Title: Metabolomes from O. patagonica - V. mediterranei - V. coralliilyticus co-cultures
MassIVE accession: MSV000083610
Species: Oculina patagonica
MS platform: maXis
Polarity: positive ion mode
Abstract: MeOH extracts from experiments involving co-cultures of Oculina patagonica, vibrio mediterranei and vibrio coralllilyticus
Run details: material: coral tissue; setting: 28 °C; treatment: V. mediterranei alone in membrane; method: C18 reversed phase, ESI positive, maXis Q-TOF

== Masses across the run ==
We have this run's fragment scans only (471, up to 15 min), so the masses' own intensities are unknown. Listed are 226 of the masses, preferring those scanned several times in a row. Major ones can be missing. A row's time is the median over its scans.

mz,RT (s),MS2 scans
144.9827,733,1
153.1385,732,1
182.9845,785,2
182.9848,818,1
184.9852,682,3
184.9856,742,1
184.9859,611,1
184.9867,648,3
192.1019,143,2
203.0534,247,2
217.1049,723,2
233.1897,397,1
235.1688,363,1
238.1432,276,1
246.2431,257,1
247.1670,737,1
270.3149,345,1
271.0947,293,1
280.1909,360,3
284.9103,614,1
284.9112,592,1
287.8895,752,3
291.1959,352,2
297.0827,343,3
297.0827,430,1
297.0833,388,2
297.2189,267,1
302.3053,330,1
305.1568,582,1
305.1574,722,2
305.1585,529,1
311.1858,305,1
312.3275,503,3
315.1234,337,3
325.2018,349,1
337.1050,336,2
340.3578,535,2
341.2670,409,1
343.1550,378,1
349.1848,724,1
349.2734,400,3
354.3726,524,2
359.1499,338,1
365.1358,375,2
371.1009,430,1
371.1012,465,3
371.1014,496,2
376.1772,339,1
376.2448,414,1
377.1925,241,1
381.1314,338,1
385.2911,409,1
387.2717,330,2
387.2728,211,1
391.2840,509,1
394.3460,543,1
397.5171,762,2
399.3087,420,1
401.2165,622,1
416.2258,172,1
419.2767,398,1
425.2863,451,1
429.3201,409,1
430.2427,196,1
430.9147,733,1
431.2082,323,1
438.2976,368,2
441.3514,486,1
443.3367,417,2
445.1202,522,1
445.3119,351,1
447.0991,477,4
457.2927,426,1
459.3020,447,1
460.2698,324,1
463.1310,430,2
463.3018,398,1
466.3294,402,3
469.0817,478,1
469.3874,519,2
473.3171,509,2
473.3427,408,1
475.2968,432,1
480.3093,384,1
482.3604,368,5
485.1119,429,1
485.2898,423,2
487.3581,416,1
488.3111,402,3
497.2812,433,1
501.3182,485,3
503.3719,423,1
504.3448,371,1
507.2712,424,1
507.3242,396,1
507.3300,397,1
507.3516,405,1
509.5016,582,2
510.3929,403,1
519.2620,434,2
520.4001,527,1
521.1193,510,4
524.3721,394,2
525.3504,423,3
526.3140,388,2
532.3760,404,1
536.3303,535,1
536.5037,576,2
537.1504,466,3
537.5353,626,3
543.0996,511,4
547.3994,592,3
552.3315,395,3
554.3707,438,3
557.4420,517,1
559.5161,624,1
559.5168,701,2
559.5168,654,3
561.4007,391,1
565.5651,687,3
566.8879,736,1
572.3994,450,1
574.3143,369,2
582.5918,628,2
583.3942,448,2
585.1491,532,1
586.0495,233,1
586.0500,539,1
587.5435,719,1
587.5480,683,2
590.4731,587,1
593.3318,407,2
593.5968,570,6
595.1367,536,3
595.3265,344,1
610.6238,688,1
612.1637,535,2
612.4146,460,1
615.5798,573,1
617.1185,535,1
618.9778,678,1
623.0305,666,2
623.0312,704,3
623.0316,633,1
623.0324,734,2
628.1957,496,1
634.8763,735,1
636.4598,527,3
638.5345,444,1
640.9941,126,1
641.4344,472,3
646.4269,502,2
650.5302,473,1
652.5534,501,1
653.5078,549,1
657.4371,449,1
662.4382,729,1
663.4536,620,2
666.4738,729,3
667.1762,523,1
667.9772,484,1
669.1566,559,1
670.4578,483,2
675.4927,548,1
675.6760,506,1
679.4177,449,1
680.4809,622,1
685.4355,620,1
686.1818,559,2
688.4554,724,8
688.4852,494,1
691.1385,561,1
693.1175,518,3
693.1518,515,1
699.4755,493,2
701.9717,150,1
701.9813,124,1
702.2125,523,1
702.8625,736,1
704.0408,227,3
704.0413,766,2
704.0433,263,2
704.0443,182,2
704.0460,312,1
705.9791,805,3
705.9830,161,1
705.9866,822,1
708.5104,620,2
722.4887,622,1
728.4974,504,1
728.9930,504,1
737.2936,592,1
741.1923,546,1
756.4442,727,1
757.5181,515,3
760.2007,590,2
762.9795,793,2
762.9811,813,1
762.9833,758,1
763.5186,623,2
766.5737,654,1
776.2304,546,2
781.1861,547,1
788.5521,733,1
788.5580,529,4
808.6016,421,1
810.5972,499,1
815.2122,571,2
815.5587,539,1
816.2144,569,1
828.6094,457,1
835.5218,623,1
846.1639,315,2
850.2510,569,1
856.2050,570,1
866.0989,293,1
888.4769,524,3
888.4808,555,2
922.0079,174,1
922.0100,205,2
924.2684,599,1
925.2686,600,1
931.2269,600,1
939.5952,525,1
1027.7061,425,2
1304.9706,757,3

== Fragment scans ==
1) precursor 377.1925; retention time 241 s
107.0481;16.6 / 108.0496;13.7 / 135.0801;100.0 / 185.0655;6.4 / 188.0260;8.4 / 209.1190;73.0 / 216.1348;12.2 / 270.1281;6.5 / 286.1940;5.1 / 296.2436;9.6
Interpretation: [M+H]+ of C21H28O6, probably Bisphenol A bis(2,3-dihydroxypropyl) ether, CC(C)(c1ccc(OCC(O)CO)cc1)c1ccc(OCC(O)CO)cc1. Estimated probability 0.82.
Peaks: 107.0481 C7H7O+ | 135.0801 C9H11O+ | 209.1190 C12H17O3+ (piece *C(C)(C)c1ccc(OCC(O)CO)cc1)
Ranked candidates for C21H28O6 [M+H]+: Bisphenol A bis(2,3-dihydroxypropyl) ether, CC(C)(c1ccc(OCC(O)CO)cc1)c1ccc(OCC(O)CO)cc1 (82%) | other (18%)

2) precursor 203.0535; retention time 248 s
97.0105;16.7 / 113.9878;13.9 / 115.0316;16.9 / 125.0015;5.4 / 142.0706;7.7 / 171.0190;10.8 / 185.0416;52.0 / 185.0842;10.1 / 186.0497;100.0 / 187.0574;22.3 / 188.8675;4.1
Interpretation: [M+H]+ of C12H10OS, probably Diphenylsulfoxide, [O-][S+](c1ccccc1)c1ccccc1. Estimated probability 0.79.
Peaks: 97.0105 C5H5S+ | 185.0416 C12H9S+
Ranked candidates for C12H10OS [M+H]+: Diphenylsulfoxide, [O-][S+](c1ccccc1)c1ccccc1 (79%) | other (21%)

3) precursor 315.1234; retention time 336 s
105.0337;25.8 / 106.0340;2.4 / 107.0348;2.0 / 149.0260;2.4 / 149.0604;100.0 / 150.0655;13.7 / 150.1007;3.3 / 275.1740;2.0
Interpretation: [M+H]+ of C18H18O5, probably Diethylene glycol dibenzoate, O=C(OCCOCCOC(=O)c1ccccc1)c1ccccc1. Estimated probability 0.84.
Peaks: 105.0337 C7H5O+ benzoyl | 149.0604 C9H9O2+ (piece *CCOC(=O)c1ccccc1)
Ranked candidates for C18H18O5 [M+H]+: Diethylene glycol dibenzoate, O=C(OCCOCCOC(=O)c1ccccc1)c1ccccc1 (84%) | other (16%)

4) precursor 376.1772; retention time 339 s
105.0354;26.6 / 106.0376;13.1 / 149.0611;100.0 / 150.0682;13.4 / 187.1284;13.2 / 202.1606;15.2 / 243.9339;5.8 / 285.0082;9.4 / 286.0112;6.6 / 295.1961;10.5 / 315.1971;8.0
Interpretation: [M+NH4]+ of C20H22O6, probably Triethylene glycol dibenzoate, O=C(OCCOCCOCCOC(=O)c1ccccc1)c1ccccc1. A better scan would help confirm this. Estimated probability 0.90.
Peaks: 149.0611 C9H9O2+ (piece *CCOC(=O)c1ccccc1) | 202.1606 C14H20N+
Ranked candidates for C20H22O6 [M+NH4]+: Triethylene glycol dibenzoate, O=C(OCCOCCOCCOC(=O)c1ccccc1)c1ccccc1 (90%) | other (10%)

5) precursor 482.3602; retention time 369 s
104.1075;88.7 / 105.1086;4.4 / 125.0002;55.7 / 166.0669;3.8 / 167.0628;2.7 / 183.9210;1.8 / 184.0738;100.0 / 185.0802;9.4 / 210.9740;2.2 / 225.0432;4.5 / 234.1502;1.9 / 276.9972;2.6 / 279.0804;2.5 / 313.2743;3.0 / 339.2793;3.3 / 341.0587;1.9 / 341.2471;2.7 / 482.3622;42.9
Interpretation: Likely the lipid LPC O-16:0 (C24H52NO6P, [M+H]+). Estimated probability 0.88.
Peaks: 104.1075 C5H14NO+ | 125.0002 C2H6O4P+ | 184.0738 C5H15NO4P+ | 482.3622 C24H53NO6P+ (precursor)

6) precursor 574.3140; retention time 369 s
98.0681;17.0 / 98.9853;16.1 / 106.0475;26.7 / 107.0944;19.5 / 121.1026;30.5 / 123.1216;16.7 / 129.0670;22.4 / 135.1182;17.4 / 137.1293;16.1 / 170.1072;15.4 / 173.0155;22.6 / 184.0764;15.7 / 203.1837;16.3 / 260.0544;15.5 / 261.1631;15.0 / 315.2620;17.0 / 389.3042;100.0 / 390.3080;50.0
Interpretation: Likely the lipid LPS 22:4 (C28H48NO9P, [M+H]+). Estimated probability 0.75.
Peaks: 98.9853 H4O4P+ | 121.1026 C9H13+ | 135.1182 C10H15+ | 184.0764 C12H10NO+ | 389.3042 C25H41O3+

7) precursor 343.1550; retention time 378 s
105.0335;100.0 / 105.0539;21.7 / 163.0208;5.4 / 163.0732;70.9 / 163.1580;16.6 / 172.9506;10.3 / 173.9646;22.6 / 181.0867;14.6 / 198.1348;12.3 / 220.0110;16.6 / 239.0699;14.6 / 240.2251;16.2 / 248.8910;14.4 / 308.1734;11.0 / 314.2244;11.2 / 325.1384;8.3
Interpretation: Tentatively Di(propylene glycol) dibenzoate, CC(COCC(C)OC(=O)c1ccccc1)OC(=O)c1ccccc1 (C20H22O5, [M+H]+). Some main peaks are unassigned, so the spectrum may be mixed.

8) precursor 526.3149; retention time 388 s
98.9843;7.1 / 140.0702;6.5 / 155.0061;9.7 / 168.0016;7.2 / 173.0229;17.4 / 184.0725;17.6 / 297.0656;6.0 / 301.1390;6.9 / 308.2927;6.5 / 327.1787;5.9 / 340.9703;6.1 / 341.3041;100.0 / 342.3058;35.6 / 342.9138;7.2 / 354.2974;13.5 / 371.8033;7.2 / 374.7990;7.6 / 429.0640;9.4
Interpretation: Likely the lipid LPS 18:0 (C24H48NO9P, [M+H]+). Estimated probability 0.75.
Peaks: 98.9843 H4O4P+ | 140.0702 C7H10NO2+ | 184.0725 C5H15NO4P+ | 301.1390 C11H26O7P+ | 308.2927 C20H38NO+ | 341.3041 C21H41O3+

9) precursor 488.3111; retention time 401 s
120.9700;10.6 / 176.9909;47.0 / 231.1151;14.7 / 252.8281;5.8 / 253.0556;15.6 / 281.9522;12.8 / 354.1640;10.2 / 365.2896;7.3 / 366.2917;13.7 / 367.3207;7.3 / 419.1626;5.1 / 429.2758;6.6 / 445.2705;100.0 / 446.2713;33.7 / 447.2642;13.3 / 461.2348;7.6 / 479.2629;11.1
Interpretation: A weak lead: LPE O-18:1, C23H48NO6P, [M+Na]+.

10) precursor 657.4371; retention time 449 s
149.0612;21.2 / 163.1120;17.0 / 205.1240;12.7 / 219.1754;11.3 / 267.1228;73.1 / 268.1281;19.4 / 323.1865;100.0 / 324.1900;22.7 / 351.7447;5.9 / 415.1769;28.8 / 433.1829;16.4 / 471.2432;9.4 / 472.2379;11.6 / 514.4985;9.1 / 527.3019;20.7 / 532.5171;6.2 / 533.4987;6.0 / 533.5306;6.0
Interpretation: Tentatively CC(C)(C)c1cc(CCC(=O)OCC(CO)(CO)COC(=O)CCc2cc(C(C)(C)C)c(O)c(C(C)(C)C)c2)cc(C(C)(C)C)c1O (C39H60O8, [M+H]+). Estimated probability 0.61.
Peaks: 149.0612 C9H9O2+ | 163.1120 C11H15O+ | 205.1240 C13H17O2+ | 219.1754 C15H23O+ | 267.1228 C14H19O5+ | 323.1865 C18H27O5+ | 415.1769 C23H27O7+ | 433.1829 C23H29O8+ | 527.3019 C31H43O7+
Ranked candidates for C39H60O8 [M+H]+: CC(C)(C)c1cc(CCC(=O)OCC(CO)(CO)COC(=O)CCc2cc(C(C)(C)C)c(O)c(C(C)(C)C)c2)cc(C(C)(C)C)c1O (61%) | CC(C)(C)c1cc(CCC(=O)OCC(C)(COC(=O)CCc2cc(C(C)(C)C)c(O)c(C(C)(C)C)c2)C(O)O)cc(C(C)(C)C)c1O (7%) | other (32%)

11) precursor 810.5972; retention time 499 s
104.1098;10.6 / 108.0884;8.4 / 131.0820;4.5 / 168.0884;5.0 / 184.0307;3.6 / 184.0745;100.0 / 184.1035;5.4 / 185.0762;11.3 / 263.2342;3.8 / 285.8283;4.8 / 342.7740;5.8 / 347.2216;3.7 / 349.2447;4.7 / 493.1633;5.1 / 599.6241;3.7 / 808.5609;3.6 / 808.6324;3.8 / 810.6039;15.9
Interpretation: Level 3: PC 38:4 | C46H84NO8P | [M+H]+.

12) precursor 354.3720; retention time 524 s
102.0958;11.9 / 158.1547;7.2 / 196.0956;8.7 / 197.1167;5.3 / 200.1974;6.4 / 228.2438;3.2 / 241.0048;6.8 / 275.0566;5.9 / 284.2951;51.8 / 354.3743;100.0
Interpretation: Likely amylamine-C18:0, CCCCCCCCCCCCCCCCCC(=O)NCCCCC or a close isomer (C23H47NO, [M+H]+). Estimated probability 0.80.
Peaks: 158.1547 C9H20NO+ | 284.2951 C18H38NO+ | 354.3743 C23H48NO+ (precursor)
Ranked candidates for C23H47NO [M+H]+: amylamine-C18:0, CCCCCCCCCCCCCCCCCC(=O)NCCCCC (28%) | N-(3-methylbutyl)octadecanamide, CCCCCCCCCCCCCCCCCC(=O)NCCC(C)C (19%) | N-octadecylpentanamide, CCCCCCCCCCCCCCCCCCNC(=O)CCCC (7%) | N-undecyldodecanamide, CCCCCCCCCCCNC(=O)CCCCCCCCCCC (6%) | N-pentan-3-yloctadecanamide, CCCCCCCCCCCCCCCCCC(=O)NC(CC)CC (4%) | other (36%)

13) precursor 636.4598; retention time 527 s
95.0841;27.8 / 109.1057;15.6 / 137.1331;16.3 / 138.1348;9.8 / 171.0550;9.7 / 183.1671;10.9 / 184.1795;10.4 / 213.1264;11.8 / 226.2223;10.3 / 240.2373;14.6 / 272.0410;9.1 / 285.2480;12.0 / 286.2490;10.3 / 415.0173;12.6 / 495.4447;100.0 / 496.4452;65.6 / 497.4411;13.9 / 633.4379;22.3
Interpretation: phosphatidylethanolamine; PE 28:0; C33H66NO8P; [M+H]+.
Peaks: 137.1331 C10H17+ | 495.4447 C31H59O4+

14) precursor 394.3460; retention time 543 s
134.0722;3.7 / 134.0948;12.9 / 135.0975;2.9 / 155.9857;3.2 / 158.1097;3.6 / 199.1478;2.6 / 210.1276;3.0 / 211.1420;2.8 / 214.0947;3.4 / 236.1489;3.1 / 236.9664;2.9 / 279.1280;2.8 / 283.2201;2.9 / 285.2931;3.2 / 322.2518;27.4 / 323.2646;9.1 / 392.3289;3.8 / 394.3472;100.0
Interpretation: Tentatively DODPA, CC(C)(C)CC(C)(C)c1ccc(Nc2ccc(C(C)(C)CC(C)(C)C)cc2)cc1 (C28H43N, [M+H]+).

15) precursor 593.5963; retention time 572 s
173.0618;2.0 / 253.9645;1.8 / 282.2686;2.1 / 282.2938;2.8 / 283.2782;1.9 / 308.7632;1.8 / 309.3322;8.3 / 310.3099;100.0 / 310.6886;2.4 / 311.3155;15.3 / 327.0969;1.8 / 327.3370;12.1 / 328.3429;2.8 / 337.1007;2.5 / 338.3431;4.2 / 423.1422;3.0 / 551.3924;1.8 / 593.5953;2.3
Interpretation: Likely formula C38H76N2O2 ([M+H]+, ion C38H77N2O2+). A better scan would help confirm this. Estimated probability 0.73.
Peaks: 310.3099 C20H40NO+ | 327.3370 C20H43N2O+ | 338.3431 C22H44NO+ | 593.5953 C38H77N2O2+ (precursor)
Ranked candidates for C38H76N2O2 [M+H]+: CCCCCCCCCCCCCCCCCC(=O)NCCNC(=O)CCCCCCCCCCCCCCCCC (36%) | CC(C)CCCCCCCCCCCCCCC(=O)NCCNC(=O)CCCCCCCCCCCCCCC(C)C (5%) | other (59%)

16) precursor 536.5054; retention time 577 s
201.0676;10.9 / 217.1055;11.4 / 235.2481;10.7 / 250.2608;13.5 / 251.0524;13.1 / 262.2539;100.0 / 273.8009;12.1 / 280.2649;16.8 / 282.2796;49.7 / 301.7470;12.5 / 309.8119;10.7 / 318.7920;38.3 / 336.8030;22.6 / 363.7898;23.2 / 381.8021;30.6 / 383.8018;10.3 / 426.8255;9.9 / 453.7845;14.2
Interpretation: A weak lead: Cer 34:2;O2, C34H65NO3, [M+H]+. Some main peaks are unassigned, so the spectrum may be mixed.

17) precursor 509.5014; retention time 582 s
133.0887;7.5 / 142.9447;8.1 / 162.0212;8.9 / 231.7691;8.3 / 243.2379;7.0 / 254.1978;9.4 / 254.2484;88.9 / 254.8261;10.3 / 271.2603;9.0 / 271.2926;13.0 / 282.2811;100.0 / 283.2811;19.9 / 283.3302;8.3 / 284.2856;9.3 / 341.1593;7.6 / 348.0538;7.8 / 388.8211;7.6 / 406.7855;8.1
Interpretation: Tentatively N-[2-(tetradecanoylamino)ethyl]hexadecanamide, CCCCCCCCCCCCCCCC(=O)NCCNC(=O)CCCCCCCCCCCCC or a related isomer (C32H64N2O2, [M+H]+). A better scan would help confirm this. Estimated probability 0.68.
Peaks: 254.2484 C16H32NO+ | 282.2811 C18H36NO+

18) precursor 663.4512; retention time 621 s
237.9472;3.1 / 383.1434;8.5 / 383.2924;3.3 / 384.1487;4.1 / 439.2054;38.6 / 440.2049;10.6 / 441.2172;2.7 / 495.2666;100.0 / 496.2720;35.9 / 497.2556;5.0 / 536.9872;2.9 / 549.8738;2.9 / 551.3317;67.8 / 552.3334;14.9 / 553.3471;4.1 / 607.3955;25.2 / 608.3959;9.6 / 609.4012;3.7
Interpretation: [M+H]+ of Tris(2,4-di-tert-butylphenyl)phosphate (C42H63O4P); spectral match. CC(C)(C)c1ccc(OP(=O)(Oc2ccc(C(C)(C)C)cc2C(C)(C)C)Oc2ccc(C(C)(C)C)cc2C(C)(C)C)c(C(C)(C)C)c1 Regioisomers cannot be ruled out by MS2.
Peaks: 383.1434 C22H24O4P+ | 439.2054 C26H32O4P+ | 495.2666 C30H40O4P+ | 551.3317 C34H48O4P+ | 607.3955 C38H56O4P+

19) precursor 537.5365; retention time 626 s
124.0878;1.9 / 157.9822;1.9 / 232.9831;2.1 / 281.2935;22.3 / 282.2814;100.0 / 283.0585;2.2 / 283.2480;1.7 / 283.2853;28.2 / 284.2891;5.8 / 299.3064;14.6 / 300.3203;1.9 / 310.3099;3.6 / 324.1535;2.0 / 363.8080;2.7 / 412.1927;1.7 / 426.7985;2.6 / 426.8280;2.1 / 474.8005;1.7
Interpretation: Tentatively N-[2-(hexadecanoylamino)ethyl]hexadecanamide, CCCCCCCCCCCCCCCC(=O)NCCNC(=O)CCCCCCCCCCCCCCC or a related isomer (C34H68N2O2, [M+H]+). Estimated probability 0.65.
Peaks: 281.2935 C18H37N2+ | 282.2814 C18H36NO+ | 299.3064 C18H39N2O+

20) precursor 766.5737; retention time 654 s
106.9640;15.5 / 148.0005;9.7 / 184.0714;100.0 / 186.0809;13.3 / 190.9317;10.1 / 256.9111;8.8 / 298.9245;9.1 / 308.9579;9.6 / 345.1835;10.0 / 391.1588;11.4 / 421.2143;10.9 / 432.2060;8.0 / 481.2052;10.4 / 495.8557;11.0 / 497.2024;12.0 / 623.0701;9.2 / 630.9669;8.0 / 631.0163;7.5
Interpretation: Level 3: PC O-36:5 | C44H80NO7P | [M+H]+.

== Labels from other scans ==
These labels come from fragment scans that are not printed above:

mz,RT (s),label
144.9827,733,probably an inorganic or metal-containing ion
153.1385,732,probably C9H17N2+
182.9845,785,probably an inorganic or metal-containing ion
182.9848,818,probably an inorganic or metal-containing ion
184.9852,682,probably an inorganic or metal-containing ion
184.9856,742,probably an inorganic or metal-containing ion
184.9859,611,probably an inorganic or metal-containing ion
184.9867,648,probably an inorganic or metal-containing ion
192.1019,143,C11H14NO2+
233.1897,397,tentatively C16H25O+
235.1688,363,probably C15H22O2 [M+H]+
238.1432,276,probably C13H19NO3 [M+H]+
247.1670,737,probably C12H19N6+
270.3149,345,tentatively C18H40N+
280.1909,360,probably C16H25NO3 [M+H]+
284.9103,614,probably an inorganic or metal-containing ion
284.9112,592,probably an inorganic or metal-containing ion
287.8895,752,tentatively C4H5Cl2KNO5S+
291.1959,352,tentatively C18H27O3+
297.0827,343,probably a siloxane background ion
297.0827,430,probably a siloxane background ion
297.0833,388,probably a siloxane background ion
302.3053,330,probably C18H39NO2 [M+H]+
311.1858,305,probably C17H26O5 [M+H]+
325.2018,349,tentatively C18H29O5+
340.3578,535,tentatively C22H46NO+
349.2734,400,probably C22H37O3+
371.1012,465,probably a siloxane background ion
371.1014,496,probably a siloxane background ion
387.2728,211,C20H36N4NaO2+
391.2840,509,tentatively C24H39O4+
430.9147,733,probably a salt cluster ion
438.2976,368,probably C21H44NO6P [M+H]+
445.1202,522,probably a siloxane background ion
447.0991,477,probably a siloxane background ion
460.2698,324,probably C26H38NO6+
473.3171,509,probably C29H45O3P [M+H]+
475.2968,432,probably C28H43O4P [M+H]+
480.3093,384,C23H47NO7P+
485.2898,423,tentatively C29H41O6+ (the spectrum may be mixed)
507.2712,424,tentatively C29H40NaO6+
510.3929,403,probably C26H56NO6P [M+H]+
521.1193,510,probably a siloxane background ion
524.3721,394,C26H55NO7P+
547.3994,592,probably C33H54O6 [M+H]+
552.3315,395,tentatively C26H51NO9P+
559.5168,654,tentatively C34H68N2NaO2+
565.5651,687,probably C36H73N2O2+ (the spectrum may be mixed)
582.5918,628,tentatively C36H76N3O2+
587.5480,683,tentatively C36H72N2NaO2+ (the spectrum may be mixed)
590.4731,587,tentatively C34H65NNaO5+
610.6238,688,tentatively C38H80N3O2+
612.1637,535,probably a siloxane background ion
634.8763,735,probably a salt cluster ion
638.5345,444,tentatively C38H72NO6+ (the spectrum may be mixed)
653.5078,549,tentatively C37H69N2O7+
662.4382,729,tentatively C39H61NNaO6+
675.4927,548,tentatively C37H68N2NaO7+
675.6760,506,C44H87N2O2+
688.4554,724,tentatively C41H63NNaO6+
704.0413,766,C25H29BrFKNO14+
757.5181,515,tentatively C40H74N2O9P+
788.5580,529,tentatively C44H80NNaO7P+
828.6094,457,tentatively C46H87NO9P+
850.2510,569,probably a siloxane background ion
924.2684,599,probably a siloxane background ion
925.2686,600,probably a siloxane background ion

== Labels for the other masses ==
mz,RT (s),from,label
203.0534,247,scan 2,"likely Diphenylsulfoxide, C12H10OS [M+H]+, usually a lab contaminant"
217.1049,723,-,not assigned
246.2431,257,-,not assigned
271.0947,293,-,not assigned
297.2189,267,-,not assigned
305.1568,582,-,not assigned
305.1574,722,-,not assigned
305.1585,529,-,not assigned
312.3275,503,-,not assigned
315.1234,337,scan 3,"likely Diethylene glycol dibenzoate, C18H18O5 [M+H]+, usually a lab contaminant"
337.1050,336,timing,"probably [M+Na]+ of the molecule that gives 315.1234 (likely Diethylene glycol dibenzoate), usually a lab contaminant"
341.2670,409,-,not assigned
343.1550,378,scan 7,"tentatively Di(propylene glycol) dibenzoate, C20H22O5 [M+H]+ (the spectrum may be mixed), usually a lab contaminant"
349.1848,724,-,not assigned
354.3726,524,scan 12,"likely amylamine-C18:0 or an isomer, C23H47NO [M+H]+"
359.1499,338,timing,"probably [M+H]+ of the molecule that gives 376.1772 (likely Triethylene glycol dibenzoate), usually a lab contaminant"
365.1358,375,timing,"probably [M+Na]+ of the molecule that gives 343.1550 (tentatively Di(propylene glycol) dibenzoate), usually a lab contaminant"
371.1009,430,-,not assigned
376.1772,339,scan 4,"likely Triethylene glycol dibenzoate, C20H22O6 [M+NH4]+, usually a lab contaminant"
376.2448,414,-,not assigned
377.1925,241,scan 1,"likely Bisphenol A bis(2,3-dihydroxypropyl) ether, C21H28O6 [M+H]+, usually a lab contaminant"
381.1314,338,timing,"probably [M+Na]+ of the molecule that gives 376.1772 (likely Triethylene glycol dibenzoate), usually a lab contaminant"
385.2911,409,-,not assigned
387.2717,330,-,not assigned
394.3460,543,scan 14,"tentatively DODPA, C28H43N [M+H]+, usually a lab contaminant"
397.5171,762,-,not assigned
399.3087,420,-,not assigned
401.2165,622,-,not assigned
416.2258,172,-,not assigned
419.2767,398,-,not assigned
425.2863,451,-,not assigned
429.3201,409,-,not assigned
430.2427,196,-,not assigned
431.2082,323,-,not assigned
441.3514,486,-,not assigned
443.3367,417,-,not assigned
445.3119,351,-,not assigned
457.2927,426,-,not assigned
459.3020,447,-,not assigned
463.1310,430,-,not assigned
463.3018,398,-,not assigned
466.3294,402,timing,probably [M+H]+ of the molecule that gives 488.3111 (tentatively LPE O-18:1)
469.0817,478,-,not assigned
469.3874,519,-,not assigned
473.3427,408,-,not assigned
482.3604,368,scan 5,"likely LPC O-16:0, C24H52NO6P [M+H]+"
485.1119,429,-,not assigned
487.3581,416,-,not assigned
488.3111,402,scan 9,"tentatively LPE O-18:1, C23H48NO6P [M+Na]+"
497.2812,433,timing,probably [M+Na]+ of the molecule that gives 475.2968 (C28H43O4P)
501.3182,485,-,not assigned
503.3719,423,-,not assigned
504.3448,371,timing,probably [M+Na]+ of the molecule that gives 482.3604 (likely LPC O-16:0)
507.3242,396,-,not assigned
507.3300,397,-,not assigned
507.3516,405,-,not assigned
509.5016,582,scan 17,"tentatively N-[2-(tetradecanoylamino)ethyl]hexadecanamide or an isomer, C32H64N2O2 [M+H]+, usually a lab contaminant"
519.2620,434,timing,probably [M+2Na-H]+ of the molecule that gives 475.2968 (C28H43O4P)
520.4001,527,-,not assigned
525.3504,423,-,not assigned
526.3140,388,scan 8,"likely LPS 18:0, C24H48NO9P [M+H]+"
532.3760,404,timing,probably [M+Na]+ of the molecule that gives 510.3929 (C26H56NO6P)
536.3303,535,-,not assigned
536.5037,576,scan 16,"tentatively Cer 34:2;O2, C34H65NO3 [M+H]+ (the spectrum may be mixed)"
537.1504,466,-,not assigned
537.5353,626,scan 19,"tentatively N-[2-(hexadecanoylamino)ethyl]hexadecanamide or an isomer, C34H68N2O2 [M+H]+, usually a lab contaminant"
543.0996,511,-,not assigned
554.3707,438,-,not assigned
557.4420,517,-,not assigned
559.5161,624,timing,"probably [M+Na]+ of the molecule that gives 537.5353 (tentatively N-[2-(hexadecanoylamino)ethyl]hexadecanamide or an isomer), usually a lab contaminant"
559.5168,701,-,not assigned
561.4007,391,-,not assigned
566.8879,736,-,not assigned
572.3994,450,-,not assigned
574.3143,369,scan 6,"likely LPS 22:4, C28H48NO9P [M+H]+"
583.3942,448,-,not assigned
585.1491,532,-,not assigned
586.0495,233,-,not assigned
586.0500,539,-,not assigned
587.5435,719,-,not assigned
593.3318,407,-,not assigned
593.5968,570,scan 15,probably C38H76N2O2 [M+H]+
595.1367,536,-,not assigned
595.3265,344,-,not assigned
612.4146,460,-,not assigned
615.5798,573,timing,probably [M+Na]+ of the molecule that gives 593.5968 (C38H76N2O2)
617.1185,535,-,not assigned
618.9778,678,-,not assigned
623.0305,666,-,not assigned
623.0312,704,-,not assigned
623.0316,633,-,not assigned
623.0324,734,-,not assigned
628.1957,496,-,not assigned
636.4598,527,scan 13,"PE 28:0, C33H66NO8P [M+H]+"
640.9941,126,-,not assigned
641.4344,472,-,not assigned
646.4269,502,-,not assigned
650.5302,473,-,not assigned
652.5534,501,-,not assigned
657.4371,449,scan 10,"tentatively CC(C)(C)c1cc(CCC(=O)OCC(CO)(CO)COC(=O)CCc2cc(C(C)(C)C)c(O)c(C(C)(C)C)c2)cc(C(C)(C)C)c1O, C39H60O8 [M+H]+, usually a lab contaminant"
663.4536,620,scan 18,"putatively Tris(2,4-di-tert-butylphenyl)phosphate, C42H63O4P [M+H]+, usually a lab contaminant"
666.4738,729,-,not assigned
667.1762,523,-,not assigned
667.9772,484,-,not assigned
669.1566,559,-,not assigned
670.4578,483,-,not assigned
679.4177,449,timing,"probably [M+Na]+ of the molecule that gives 657.4371 (C39H60O8), usually a lab contaminant"
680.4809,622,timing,"probably [M+NH4]+ of the molecule that gives 663.4536 (putatively Tris(2,4-di-tert-butylphenyl)phosphate), usually a lab contaminant"
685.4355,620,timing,"probably [M+Na]+ of the molecule that gives 663.4536 (putatively Tris(2,4-di-tert-butylphenyl)phosphate), usually a lab contaminant"
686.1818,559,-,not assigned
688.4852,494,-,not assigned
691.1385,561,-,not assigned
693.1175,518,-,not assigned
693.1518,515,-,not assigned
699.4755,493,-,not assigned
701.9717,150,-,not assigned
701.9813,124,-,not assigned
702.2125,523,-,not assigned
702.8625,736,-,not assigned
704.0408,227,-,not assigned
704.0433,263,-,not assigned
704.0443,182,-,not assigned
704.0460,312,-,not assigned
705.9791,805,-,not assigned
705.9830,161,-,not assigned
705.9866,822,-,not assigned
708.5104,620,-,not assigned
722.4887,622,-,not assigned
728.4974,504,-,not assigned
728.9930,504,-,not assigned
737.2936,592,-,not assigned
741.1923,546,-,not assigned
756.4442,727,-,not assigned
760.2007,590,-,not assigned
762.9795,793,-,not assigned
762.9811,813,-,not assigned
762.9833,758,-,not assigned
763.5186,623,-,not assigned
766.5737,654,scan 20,"PC O-36:5, C44H80NO7P [M+H]+"
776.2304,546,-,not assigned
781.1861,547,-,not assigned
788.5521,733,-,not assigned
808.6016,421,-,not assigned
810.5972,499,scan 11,"PC 38:4, C46H84NO8P [M+H]+"
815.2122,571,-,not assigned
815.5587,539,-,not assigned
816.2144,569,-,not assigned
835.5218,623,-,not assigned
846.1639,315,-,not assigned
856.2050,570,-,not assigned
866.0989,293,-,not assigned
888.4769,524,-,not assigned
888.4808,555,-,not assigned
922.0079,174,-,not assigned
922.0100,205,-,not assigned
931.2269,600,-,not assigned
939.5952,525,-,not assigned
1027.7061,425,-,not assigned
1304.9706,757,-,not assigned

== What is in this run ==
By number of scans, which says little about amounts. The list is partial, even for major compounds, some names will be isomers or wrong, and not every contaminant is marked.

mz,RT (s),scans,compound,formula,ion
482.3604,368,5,likely LPC O-16:0,C24H52NO6P,[M+H]+
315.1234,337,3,"likely Diethylene glycol dibenzoate, usually a lab contaminant",C18H18O5,[M+H]+
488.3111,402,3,tentatively LPE O-18:1,C23H48NO6P,[M+Na]+
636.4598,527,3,PE 28:0,C33H66NO8P,[M+H]+
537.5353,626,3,"tentatively N-[2-(hexadecanoylamino)ethyl]hexadecanamide or an isomer, usually a lab contaminant",C34H68N2O2,[M+H]+
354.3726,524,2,likely amylamine-C18:0 or an isomer,C23H47NO,[M+H]+
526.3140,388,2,likely LPS 18:0,C24H48NO9P,[M+H]+
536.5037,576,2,tentatively Cer 34:2;O2 (the spectrum may be mixed),C34H65NO3,[M+H]+
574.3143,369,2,likely LPS 22:4,C28H48NO9P,[M+H]+
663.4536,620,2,"putatively Tris(2,4-di-tert-butylphenyl)phosphate, usually a lab contaminant",C42H63O4P,[M+H]+
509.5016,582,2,"tentatively N-[2-(tetradecanoylamino)ethyl]hexadecanamide or an isomer, usually a lab contaminant",C32H64N2O2,[M+H]+
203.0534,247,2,"likely Diphenylsulfoxide, usually a lab contaminant",C12H10OS,[M+H]+
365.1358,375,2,"tentatively Di(propylene glycol) dibenzoate (the spectrum may be mixed), usually a lab contaminant",C20H22O5,probably [M+Na]+
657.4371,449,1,"tentatively CC(C)(C)c1cc(CCC(=O)OCC(CO)(CO)COC(=O)CCc2cc(C(C)(C)C)c(O)c(C(C)(C)C)c2)cc(C(C)(C)C)c1O, usually a lab contaminant",C39H60O8,[M+H]+
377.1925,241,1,"likely Bisphenol A bis(2,3-dihydroxypropyl) ether, usually a lab contaminant",C21H28O6,[M+H]+
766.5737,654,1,PC O-36:5,C44H80NO7P,[M+H]+
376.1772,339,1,"likely Triethylene glycol dibenzoate, usually a lab contaminant",C20H22O6,[M+NH4]+
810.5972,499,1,PC 38:4,C46H84NO8P,[M+H]+
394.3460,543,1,"tentatively DODPA, usually a lab contaminant",C28H43N,[M+H]+